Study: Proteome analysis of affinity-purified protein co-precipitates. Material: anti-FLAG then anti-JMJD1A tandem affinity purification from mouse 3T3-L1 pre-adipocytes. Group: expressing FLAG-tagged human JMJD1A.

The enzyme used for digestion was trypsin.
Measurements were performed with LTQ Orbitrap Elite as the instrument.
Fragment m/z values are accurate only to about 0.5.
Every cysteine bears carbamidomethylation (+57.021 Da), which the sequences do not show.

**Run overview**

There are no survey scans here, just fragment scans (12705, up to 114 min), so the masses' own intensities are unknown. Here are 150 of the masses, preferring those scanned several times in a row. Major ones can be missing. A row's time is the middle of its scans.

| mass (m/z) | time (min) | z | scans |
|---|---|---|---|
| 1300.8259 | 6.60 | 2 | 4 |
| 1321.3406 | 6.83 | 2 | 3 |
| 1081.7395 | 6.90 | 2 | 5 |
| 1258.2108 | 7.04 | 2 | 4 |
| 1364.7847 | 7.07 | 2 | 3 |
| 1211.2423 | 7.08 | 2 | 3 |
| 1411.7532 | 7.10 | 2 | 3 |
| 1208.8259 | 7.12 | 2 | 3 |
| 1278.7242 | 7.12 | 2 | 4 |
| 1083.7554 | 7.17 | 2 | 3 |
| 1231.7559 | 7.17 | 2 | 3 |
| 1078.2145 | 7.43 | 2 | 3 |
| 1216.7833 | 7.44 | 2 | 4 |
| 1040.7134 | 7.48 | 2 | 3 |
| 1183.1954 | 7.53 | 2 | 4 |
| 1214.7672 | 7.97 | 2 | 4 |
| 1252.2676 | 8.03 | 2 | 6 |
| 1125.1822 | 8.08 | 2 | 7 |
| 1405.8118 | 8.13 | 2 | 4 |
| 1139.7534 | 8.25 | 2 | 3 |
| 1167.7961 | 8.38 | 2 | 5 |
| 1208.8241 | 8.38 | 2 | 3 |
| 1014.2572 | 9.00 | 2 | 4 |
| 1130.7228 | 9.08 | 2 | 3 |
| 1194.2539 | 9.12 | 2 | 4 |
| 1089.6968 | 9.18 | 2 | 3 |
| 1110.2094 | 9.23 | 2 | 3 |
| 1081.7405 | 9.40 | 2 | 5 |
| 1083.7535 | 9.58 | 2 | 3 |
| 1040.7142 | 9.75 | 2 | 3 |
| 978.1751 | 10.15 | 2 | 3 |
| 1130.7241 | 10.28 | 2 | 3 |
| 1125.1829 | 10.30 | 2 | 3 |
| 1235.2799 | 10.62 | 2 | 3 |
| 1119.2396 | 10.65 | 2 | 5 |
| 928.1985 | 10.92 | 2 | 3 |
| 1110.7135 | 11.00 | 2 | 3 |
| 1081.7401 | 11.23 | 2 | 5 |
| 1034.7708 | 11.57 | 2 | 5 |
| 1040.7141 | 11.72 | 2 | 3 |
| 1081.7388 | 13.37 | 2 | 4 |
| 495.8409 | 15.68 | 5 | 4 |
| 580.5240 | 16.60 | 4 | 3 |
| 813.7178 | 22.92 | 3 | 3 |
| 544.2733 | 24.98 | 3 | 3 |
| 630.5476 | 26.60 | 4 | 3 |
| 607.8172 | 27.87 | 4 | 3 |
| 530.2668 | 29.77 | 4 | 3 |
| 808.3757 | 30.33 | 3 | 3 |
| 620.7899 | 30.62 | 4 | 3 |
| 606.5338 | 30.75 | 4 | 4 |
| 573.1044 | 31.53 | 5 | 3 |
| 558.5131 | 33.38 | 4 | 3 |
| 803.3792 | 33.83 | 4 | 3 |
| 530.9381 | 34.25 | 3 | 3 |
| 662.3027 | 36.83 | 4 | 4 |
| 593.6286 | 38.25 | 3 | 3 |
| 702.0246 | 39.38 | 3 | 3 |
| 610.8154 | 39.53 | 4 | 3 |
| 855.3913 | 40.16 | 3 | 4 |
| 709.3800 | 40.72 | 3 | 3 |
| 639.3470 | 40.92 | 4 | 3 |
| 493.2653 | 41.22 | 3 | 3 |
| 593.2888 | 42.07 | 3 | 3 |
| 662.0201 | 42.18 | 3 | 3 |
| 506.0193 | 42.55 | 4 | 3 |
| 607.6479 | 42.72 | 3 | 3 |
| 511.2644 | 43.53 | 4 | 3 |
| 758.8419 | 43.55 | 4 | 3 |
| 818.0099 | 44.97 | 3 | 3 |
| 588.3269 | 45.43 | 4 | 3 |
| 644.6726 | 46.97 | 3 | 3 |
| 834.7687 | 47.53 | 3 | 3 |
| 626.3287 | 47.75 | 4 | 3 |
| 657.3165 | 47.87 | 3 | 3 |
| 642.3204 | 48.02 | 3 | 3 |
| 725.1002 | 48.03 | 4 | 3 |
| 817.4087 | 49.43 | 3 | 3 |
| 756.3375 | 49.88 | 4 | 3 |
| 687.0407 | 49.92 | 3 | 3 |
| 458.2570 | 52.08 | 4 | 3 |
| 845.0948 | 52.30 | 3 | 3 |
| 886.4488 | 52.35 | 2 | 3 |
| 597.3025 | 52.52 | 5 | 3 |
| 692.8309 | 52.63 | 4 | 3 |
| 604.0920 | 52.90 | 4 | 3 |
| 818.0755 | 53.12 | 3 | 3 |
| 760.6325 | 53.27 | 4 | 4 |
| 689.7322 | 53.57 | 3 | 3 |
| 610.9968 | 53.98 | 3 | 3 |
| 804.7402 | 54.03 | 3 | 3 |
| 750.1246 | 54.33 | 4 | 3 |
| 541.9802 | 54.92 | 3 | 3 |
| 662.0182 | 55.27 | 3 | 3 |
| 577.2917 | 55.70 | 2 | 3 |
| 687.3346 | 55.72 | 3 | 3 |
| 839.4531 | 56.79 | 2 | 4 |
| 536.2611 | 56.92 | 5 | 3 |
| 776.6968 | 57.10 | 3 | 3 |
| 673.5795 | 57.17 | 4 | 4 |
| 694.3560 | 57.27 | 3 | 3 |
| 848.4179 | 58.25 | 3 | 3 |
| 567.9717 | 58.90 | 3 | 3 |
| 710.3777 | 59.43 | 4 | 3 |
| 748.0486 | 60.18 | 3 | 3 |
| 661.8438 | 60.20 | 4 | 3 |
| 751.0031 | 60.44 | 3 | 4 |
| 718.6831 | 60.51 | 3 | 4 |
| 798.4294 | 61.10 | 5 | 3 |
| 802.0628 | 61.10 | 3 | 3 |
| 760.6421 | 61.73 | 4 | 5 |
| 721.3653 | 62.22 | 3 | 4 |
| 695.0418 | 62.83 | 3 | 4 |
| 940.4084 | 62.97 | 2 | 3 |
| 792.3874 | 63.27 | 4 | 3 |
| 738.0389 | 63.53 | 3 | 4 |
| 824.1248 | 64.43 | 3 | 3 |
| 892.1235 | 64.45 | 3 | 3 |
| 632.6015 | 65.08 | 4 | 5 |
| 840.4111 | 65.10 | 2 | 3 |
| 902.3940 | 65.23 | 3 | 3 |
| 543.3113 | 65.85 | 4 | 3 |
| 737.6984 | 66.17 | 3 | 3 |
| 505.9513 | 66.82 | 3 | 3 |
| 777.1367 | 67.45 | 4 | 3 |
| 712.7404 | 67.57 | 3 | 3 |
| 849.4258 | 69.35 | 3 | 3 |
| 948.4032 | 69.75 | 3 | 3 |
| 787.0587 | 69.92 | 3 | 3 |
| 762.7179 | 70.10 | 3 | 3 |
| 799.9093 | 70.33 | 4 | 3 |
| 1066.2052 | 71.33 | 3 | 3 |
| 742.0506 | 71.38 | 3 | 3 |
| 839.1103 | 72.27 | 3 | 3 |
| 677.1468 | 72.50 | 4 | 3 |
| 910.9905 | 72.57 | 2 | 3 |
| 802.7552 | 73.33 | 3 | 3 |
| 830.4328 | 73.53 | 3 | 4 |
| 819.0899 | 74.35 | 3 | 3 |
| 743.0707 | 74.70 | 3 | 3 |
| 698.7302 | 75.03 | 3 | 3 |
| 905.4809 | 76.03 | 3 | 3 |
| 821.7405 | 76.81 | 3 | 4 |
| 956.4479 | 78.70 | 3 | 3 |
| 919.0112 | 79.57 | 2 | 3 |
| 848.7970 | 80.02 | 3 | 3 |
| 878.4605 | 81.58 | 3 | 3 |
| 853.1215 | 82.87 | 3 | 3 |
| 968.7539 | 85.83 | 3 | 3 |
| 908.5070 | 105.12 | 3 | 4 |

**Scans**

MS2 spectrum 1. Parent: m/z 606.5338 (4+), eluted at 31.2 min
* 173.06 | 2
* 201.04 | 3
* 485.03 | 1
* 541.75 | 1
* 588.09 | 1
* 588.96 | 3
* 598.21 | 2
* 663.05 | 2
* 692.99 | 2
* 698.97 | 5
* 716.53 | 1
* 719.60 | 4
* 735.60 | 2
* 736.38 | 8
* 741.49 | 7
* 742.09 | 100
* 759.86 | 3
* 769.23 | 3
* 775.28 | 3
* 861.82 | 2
Fragment annotation: y19+++ at 742.09, b7-H2O at 741.49, y18+++ at 698.97, y12++ at 719.60, y13-H2O++ at 759.86, b2 at 201.04
Putative IDs:
1. TVETRDGQVINETSQHHDDLE: 0.90

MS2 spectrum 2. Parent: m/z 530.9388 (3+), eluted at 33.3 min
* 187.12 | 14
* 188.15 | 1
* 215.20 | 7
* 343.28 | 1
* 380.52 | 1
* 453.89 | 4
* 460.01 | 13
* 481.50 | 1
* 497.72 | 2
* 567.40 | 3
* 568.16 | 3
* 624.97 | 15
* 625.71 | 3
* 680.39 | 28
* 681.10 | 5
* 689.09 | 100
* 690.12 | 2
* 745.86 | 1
Fragment annotation: y12++ at 689.09, y11++ at 624.97, a2 at 187.12, y12+++ at 460.01, b2 at 215.20, y10++ at 567.40, b3 at 343.28
Putative IDs:
1. TIQDGDSDELTIKR: 0.90

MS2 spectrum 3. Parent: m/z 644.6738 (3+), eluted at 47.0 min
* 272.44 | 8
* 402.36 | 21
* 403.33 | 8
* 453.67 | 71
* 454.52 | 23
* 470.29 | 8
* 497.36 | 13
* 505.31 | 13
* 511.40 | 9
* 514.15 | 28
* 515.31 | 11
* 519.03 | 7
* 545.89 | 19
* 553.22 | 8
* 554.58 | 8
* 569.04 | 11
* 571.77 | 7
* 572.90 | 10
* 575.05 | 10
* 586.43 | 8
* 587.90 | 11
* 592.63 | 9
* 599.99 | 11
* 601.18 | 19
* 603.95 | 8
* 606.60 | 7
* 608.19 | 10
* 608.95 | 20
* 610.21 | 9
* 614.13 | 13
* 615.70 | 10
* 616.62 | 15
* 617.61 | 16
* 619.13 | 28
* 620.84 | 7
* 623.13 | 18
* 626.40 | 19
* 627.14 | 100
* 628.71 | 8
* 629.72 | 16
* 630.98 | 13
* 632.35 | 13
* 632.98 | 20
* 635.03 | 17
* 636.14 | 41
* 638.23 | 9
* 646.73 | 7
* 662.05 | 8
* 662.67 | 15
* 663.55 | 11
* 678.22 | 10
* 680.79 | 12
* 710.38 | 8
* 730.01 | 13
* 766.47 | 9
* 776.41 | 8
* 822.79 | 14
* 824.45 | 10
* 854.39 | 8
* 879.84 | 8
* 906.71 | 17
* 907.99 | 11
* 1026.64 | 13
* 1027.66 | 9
Fragment annotation: b11-H2O++ at 627.14, y7++ at 453.67, b11++ at 636.14, b9++ at 514.15, y3 at 402.36, y7 at 906.71, y5 at 662.67, b14++ at 822.79, y8++ or y4-H2O at 497.36, b9 at 1026.64, b7 at 824.45, b4 at 511.40, b9 13C at 1027.66, b15++ at 879.84, b8++ at 470.29
Putative IDs:
1. IIRQEPSDSPM[Oxidation]FIINR: 0.98

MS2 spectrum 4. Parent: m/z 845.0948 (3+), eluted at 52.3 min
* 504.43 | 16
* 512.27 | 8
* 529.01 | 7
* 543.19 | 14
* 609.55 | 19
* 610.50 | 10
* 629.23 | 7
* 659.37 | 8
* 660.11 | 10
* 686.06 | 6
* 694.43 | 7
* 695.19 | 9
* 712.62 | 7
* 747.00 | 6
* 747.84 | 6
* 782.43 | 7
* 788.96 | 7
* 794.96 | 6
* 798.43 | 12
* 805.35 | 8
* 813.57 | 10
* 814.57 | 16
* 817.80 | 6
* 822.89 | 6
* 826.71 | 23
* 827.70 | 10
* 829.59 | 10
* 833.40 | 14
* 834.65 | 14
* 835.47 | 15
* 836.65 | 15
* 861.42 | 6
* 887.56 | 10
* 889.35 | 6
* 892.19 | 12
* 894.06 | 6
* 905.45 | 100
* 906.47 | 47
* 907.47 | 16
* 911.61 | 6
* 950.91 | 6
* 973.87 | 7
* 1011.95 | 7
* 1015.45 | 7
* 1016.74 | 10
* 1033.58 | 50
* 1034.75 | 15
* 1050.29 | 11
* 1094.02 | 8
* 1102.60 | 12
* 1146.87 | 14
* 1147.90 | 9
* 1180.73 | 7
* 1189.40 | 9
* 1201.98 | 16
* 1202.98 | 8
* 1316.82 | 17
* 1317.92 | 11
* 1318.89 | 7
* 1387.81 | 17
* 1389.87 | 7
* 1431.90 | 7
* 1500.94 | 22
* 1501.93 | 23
Fragment annotation: y8 at 905.45, y9 at 1033.58, y8 13C at 906.47, b13 13C at 1501.93, b13 at 1500.94, y11++ at 609.55, b12 at 1387.81, b11 at 1316.82, b10 at 1201.98, y4 at 504.43, y9 13C at 1034.75, y10 at 1146.87, b15-H2O++ at 834.65, b9 at 1102.60, b11 13C at 1317.92, b19-H2O++ at 1050.29, y8-H2O at 887.56, y9-NH3 at 1016.74, b7 at 813.57, y21++ at 1189.40, y10 13C at 1147.90, b10 13C at 1202.98, b4 at 512.27, y18++ at 1011.95, b6 at 712.62, y13 at 1431.90, y16++ at 911.61, b16++ at 894.06
Putative IDs:
1. RQVQSLTCEVDALKGTNESLER: 0.99

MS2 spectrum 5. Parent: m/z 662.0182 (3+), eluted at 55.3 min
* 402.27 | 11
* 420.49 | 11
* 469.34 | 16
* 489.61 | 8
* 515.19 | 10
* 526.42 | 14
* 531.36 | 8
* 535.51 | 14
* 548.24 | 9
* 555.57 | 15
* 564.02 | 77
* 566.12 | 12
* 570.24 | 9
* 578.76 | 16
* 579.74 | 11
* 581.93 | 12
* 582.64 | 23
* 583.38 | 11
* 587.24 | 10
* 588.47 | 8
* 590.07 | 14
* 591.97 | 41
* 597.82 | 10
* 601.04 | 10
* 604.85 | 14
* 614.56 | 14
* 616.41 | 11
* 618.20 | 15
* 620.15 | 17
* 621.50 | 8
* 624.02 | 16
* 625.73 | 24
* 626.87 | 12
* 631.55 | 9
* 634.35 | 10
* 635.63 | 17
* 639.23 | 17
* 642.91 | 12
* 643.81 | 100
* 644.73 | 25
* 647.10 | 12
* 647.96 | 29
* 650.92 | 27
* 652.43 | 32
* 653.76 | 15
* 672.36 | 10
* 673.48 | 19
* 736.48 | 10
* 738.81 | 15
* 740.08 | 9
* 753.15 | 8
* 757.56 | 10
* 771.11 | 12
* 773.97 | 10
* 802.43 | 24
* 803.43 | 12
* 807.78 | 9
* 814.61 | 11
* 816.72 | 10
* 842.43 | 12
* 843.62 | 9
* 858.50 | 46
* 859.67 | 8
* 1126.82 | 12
Fragment annotation: y11++ at 564.02, b8 at 858.50, b11++ at 591.97, y8 at 802.43, y7 at 673.48, b10++ at 535.51, y12++ at 614.56, y8 13C at 803.43, y16++ or b16++ at 842.43, y4 at 402.27, y6 at 616.41, b7 at 757.56, b8 13C at 859.67
Putative IDs:
1. GSRVDIETPNLEGTLTGPK: 0.99

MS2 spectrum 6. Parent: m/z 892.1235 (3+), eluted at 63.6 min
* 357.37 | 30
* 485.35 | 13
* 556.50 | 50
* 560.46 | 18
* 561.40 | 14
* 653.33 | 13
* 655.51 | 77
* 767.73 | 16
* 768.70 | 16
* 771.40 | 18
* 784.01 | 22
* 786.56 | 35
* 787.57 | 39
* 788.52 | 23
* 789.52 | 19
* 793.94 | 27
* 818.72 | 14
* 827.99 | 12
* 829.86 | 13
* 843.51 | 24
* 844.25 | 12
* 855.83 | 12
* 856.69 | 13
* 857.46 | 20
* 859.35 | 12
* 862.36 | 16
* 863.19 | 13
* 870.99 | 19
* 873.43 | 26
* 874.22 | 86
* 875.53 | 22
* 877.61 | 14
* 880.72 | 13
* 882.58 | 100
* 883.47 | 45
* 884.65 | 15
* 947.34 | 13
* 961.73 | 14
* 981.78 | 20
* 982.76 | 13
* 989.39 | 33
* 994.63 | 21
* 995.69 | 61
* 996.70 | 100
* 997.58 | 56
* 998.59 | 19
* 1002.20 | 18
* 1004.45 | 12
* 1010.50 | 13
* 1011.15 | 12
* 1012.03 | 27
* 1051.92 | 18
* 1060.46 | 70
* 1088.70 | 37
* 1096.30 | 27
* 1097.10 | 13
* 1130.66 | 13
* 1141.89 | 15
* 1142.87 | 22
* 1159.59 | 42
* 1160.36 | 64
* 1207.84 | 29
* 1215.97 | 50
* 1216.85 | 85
Fragment annotation: y8 at 882.58, y6 at 655.51, b19++ at 1060.46, b22++ at 1215.97, y5 at 556.50, y8 13C at 883.47, b21++ at 1159.59, b10 at 1088.70, b9 at 989.39, y3 at 357.37, y14++ at 793.94, y15++ at 843.51, y9 at 981.78, b7 at 771.40, y7 at 768.70, b14++ at 767.73, y10 at 1141.89, b18++ at 1010.50, y4 at 485.35, y9 13C at 982.76
Putative IDs:
1. KLQQSGEAFVQDDSCVNIVAQLPK: 0.99

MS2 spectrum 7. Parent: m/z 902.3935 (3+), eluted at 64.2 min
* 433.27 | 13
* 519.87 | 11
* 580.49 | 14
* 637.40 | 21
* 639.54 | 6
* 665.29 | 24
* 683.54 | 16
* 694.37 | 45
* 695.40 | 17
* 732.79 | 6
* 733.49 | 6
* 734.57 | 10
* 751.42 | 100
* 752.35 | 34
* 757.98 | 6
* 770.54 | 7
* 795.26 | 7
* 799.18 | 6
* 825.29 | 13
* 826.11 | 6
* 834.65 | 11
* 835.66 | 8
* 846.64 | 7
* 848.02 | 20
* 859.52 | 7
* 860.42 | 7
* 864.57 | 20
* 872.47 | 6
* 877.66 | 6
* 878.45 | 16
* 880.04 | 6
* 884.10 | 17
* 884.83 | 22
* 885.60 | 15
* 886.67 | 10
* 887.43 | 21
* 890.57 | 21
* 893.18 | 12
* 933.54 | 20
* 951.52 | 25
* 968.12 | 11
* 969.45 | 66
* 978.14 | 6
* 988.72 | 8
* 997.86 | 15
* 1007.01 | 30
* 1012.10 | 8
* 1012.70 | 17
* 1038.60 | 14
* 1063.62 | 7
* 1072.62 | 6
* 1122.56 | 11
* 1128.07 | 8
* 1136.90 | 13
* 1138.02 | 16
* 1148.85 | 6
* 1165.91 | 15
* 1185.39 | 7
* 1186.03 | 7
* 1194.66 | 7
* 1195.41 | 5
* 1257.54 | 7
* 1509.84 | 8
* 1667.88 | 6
Fragment annotation: y9 at 751.42, y8 at 694.37, y9 13C at 752.35, y11 at 951.52, b8-H2O at 665.29, y7 at 637.40, y10 at 864.57, b10 or y11-H2O at 933.54, y8 13C at 695.40, b28++ at 1165.91, y6 at 580.49, y12 at 1038.60, y5 at 433.27, b27++ at 1136.90, b20++ at 834.65, y12++ at 519.87, b27-H2O++ at 1128.07, b18 at 1509.84, y24++ at 1012.10, b9 at 770.54, b26++ at 1063.62, y10-H2O at 846.64, y9-H2O at 733.49, b19++ at 799.18, b23++ at 978.14, y18++ at 757.98, b20 at 1667.88
Putative IDs:
1. GGGGSFGYSYGGGSGGGFSASSLGGGFGGGSR: 0.90

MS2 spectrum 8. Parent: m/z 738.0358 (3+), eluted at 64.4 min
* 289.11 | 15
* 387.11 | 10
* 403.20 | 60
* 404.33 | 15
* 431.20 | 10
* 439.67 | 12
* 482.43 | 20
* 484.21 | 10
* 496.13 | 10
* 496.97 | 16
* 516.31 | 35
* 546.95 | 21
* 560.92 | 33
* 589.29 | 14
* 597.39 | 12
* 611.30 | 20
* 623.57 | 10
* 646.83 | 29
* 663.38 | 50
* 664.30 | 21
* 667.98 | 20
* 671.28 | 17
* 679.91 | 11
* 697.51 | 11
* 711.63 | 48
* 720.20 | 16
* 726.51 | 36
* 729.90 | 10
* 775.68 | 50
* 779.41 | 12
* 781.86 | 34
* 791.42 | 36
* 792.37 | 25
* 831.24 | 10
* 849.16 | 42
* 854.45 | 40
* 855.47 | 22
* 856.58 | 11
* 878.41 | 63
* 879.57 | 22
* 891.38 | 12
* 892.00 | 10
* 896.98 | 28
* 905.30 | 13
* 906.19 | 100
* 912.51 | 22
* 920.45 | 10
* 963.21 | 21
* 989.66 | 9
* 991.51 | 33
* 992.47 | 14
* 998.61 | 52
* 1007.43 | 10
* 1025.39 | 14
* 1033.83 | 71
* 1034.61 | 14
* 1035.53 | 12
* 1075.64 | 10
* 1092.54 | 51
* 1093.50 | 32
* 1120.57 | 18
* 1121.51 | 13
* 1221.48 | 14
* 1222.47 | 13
Fragment annotation: b19++ at 1033.83, b8 at 878.41, y4 at 403.20, y10 at 1092.54, y6 at 663.38, b14++ at 775.68, b13++ at 711.63, b15++ at 849.16, y7 at 791.42, y5 at 516.31, b10++ at 560.92, b9 at 991.51, y10 13C at 1093.50, b12++ at 646.83, b8 13C at 879.57, y10++ at 546.95, y11++ at 611.30, y12++ at 667.98, b10 at 1120.57, y3 at 289.11, y4 13C at 404.33, b9 13C at 992.47, y11 at 1221.48, b11++ at 589.29, b16++ at 905.30, b10 13C at 1121.51, y11 13C at 1222.47, b7 at 779.41, b8++ at 439.67, y9 at 1035.53, y8 at 920.45
Putative IDs:
1. LGEHNIDVLEGN[Deamidated]EQFINAAK: 0.98

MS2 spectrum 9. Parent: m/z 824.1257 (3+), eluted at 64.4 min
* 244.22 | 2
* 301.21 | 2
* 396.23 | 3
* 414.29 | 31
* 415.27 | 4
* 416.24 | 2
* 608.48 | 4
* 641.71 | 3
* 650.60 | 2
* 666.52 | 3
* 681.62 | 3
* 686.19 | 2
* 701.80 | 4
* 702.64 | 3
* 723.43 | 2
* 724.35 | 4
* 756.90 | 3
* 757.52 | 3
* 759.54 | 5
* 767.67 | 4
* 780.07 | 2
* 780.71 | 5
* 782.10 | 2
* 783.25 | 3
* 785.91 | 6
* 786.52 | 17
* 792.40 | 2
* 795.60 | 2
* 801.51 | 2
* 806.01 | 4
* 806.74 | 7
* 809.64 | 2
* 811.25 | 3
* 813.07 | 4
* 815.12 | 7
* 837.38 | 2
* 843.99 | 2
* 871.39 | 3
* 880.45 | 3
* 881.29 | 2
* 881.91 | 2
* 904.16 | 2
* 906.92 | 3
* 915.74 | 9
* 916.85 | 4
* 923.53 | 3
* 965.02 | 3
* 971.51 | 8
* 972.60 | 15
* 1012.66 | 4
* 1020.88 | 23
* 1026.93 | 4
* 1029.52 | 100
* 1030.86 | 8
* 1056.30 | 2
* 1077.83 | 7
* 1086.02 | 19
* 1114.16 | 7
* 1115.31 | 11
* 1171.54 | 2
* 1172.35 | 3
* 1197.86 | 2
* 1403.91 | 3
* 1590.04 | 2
Fragment annotation: y18++ or b18++ at 1029.52, y4 at 414.29, b18-NH3++ or y18-NH3++ at 1020.88, y19++ or b19++ at 1086.02, b14-H2O++ at 786.52, y16++ at 915.74, b17++ at 971.51, b20++ at 1114.16, y12++ at 701.80, y4 13C at 415.27, y2 at 244.22, b14 at 1590.04
Putative IDs:
1. DGKLNLASRLPNYFVRPDLGPK: 0.98

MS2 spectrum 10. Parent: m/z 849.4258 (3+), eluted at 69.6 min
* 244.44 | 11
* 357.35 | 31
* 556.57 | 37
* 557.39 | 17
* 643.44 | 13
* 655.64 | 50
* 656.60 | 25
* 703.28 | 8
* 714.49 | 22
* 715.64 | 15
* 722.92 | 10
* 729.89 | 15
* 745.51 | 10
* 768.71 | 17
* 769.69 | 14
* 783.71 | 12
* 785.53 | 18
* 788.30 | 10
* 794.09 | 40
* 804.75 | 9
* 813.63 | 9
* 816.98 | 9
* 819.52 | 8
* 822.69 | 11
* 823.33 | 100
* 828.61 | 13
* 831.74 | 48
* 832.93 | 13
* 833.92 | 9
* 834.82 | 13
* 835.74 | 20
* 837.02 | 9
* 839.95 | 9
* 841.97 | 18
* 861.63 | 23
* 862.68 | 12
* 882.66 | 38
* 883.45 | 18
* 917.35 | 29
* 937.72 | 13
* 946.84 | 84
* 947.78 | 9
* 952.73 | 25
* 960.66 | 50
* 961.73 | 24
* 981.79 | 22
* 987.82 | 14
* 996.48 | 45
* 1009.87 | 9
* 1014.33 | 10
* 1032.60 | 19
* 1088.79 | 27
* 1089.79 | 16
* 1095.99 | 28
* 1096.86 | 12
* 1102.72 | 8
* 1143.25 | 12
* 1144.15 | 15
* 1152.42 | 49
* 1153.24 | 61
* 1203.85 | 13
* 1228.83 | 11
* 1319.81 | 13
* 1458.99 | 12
Against scan 6, this peptide measures about 128.09 Da lighter. Shared peaks include that scan's y3, y5, y6, y7, y8, y9 and y14++. Shifted by that mass, divided by the ion's charge: that scan's b7 to 643.44 (b6 here), b9 to 861.63 (b8 here), b10 to 960.66 (b9 here), b18++ to 946.84 (b17++ here), b21++ to 1095.99 (b20++ here).
Fragment annotation: b17++ at 946.84, y21++ at 1153.24, y6 at 655.64, b9 at 960.66, b21++ at 1152.42, y14++ at 794.09, y8 at 882.66, y5 at 556.57, y3 at 357.35, y16++ at 917.35, b20++ at 1095.99, b10 at 1088.79, y6 13C at 656.60, y17++ at 952.73, b9 13C at 961.73, b8 at 861.63, y9 at 981.79, b7 at 714.49, y7 at 768.71, y5 13C at 557.39, b10 13C at 1089.79, y13++ at 729.89, b17-H2O++ at 937.72, b6 at 643.44, b11 at 1203.85, y13 at 1458.99, b8 13C at 862.68, b21-H2O++ at 1143.25, b14++ at 783.71, y2 at 244.44, y11 at 1228.83
Putative IDs:
1. LQQSGEAFVQDDSCVNIVAQLPK: 0.99

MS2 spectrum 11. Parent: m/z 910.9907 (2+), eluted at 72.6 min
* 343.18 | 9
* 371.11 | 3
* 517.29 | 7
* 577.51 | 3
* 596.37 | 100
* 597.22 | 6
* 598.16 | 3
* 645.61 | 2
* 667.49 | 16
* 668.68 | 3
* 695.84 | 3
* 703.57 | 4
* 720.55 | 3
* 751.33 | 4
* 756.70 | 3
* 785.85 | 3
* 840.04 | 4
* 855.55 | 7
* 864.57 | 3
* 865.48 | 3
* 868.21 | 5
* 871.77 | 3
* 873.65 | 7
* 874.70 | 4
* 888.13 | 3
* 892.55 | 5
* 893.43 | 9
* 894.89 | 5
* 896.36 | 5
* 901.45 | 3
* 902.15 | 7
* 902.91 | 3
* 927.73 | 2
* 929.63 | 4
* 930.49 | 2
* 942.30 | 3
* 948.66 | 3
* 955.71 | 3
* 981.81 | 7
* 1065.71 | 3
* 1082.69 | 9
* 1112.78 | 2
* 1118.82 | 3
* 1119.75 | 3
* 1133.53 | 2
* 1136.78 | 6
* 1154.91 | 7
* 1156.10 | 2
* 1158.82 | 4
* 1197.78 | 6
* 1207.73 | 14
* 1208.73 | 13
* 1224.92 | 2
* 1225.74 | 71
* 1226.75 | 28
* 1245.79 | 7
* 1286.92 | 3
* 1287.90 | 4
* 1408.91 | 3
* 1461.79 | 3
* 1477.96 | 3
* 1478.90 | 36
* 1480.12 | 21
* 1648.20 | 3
Fragment annotation: y6 at 596.37, b10 at 1225.74, b13 at 1478.90, b10 13C at 1226.75, y7 at 667.49, b10-H2O at 1207.73, y3 at 343.18, y11 at 1082.69, p-H2O++ at 902.15, y10 at 981.81, y12 at 1245.79, y6 13C at 597.22, b9-H2O at 1136.78, a10 at 1197.78, y11-NH3 at 1065.71, y13 at 1408.91, y7 13C at 668.68, b13-NH3 at 1461.79, b7 at 927.73
Putative IDs:
1. LWIYYTSNLAPGVPAR: 0.99

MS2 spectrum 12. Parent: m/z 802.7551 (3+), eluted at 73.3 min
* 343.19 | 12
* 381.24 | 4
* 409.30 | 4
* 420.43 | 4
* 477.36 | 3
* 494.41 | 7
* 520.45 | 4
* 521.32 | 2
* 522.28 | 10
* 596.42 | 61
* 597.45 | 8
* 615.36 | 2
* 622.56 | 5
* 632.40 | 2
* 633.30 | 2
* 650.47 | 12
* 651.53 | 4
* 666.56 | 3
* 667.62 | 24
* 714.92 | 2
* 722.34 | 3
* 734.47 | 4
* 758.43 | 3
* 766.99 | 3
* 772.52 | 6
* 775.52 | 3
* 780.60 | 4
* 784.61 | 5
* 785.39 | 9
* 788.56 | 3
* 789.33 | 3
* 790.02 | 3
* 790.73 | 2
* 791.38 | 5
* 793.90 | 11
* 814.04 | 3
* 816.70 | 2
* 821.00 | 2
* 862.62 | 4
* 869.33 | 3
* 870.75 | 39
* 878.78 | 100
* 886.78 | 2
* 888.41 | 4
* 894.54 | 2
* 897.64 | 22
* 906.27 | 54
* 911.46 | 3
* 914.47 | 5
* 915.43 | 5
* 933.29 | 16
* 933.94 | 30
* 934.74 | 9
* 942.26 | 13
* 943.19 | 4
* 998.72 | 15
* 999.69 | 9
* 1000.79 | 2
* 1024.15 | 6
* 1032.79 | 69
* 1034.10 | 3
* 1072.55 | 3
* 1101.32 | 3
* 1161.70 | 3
Fragment annotation: b19++ at 1032.79, y6 at 596.42, b16++ at 906.27, b15++ at 870.75, y7 at 667.62, b9 at 998.72, y3 or b4-H2O at 343.19, y7-NH3 or y17+++ at 650.47, b9 13C at 999.69, y6 13C at 597.45, y8 at 780.60, b10 at 1161.70, b14++ at 814.04, y9 at 894.54
Putative IDs:
1. SDASPKLWIYYTSNLAPGVPAR: 0.90

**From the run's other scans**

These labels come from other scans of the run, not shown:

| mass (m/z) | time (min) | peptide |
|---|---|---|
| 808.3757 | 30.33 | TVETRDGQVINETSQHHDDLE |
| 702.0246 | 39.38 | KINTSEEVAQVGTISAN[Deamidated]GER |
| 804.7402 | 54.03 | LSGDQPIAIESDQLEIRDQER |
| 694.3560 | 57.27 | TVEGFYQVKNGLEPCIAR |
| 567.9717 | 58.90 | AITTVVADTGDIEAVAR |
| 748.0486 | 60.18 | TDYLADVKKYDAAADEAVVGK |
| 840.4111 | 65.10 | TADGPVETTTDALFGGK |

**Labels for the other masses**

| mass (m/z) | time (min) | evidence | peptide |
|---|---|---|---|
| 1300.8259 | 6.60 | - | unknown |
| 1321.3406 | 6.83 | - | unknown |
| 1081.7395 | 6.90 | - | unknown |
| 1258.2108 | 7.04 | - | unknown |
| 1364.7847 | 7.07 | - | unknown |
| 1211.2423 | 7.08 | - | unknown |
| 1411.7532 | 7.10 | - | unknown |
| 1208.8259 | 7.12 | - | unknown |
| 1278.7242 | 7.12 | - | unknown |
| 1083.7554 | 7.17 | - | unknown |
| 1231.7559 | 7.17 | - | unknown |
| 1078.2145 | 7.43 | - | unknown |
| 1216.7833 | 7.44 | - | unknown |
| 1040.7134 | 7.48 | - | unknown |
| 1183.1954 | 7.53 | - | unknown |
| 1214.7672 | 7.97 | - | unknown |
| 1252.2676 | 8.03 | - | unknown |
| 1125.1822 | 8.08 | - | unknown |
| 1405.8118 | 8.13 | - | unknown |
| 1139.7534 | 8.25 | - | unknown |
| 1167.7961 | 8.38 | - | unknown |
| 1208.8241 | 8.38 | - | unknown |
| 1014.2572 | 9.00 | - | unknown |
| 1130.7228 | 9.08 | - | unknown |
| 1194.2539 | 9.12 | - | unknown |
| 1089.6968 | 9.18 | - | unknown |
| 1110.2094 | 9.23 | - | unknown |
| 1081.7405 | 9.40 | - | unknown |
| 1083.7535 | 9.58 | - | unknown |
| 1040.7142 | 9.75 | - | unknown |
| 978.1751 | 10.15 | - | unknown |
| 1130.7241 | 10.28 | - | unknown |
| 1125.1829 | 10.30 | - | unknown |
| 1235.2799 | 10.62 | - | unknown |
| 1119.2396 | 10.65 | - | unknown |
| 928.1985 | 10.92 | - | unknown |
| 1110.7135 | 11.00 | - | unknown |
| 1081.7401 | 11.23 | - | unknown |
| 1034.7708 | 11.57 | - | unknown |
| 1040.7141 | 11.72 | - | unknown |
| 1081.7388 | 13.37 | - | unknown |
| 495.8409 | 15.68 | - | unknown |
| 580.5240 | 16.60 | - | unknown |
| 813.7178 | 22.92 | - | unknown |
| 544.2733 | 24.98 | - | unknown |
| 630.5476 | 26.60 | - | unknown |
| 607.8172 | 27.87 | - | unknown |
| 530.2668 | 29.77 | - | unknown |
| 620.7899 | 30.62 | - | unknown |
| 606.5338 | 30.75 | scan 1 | TVETRDGQVINETSQHHDDLE |
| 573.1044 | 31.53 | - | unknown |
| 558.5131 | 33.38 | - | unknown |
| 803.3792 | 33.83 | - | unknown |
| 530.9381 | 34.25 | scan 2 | TIQDGDSDELTIKR |
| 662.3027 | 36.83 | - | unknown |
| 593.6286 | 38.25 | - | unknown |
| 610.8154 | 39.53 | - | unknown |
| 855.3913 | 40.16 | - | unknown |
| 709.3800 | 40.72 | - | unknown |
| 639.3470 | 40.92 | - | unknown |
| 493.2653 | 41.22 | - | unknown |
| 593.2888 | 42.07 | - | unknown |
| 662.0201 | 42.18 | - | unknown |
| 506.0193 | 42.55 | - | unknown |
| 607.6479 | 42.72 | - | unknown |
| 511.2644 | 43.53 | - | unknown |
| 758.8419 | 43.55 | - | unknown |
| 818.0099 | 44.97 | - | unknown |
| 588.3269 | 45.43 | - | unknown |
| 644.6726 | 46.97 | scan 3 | IIRQEPSDSPM[Oxidation]FIINR |
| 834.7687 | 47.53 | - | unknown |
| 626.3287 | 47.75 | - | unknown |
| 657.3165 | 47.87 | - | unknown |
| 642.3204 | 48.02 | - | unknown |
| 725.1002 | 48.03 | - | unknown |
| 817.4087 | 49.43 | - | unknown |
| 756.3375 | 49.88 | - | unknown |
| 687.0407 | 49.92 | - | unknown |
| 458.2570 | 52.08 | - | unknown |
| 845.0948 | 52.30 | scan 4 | RQVQSLTCEVDALKGTNESLER |
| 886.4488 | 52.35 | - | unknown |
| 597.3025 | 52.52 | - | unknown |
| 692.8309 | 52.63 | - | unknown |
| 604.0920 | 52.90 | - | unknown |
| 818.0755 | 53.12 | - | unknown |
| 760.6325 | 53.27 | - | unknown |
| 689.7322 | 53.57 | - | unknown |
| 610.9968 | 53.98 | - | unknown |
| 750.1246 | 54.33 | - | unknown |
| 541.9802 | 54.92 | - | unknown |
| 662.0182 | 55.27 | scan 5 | GSRVDIETPNLEGTLTGPK |
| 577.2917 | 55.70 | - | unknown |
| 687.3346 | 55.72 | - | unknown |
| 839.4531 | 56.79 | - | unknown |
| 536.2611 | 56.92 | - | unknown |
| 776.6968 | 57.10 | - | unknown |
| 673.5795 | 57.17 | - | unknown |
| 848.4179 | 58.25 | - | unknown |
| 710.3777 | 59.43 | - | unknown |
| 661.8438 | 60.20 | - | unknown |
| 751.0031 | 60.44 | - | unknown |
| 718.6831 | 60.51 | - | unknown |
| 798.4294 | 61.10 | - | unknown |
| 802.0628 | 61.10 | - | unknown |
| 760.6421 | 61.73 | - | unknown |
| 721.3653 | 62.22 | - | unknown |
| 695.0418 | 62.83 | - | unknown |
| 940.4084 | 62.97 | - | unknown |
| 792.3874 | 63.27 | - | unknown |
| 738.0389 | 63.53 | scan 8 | LGEHNIDVLEGN[Deamidated]EQFINAAK |
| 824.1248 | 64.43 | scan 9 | DGKLNLASRLPNYFVRPDLGPK |
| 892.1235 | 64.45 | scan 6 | KLQQSGEAFVQDDSCVNIVAQLPK |
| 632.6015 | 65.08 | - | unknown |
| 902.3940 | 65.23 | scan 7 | GGGGSFGYSYGGGSGGGFSASSLGGGFGGGSR |
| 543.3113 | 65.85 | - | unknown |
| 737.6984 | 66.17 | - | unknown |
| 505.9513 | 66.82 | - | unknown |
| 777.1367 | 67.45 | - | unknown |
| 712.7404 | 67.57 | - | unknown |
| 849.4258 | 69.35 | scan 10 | LQQSGEAFVQDDSCVNIVAQLPK |
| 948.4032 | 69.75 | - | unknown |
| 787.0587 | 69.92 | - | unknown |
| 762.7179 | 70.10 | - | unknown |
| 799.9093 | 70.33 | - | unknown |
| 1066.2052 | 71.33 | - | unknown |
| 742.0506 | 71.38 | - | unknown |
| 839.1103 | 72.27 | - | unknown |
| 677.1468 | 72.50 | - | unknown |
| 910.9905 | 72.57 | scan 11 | LWIYYTSNLAPGVPAR |
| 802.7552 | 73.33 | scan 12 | SDASPKLWIYYTSNLAPGVPAR |
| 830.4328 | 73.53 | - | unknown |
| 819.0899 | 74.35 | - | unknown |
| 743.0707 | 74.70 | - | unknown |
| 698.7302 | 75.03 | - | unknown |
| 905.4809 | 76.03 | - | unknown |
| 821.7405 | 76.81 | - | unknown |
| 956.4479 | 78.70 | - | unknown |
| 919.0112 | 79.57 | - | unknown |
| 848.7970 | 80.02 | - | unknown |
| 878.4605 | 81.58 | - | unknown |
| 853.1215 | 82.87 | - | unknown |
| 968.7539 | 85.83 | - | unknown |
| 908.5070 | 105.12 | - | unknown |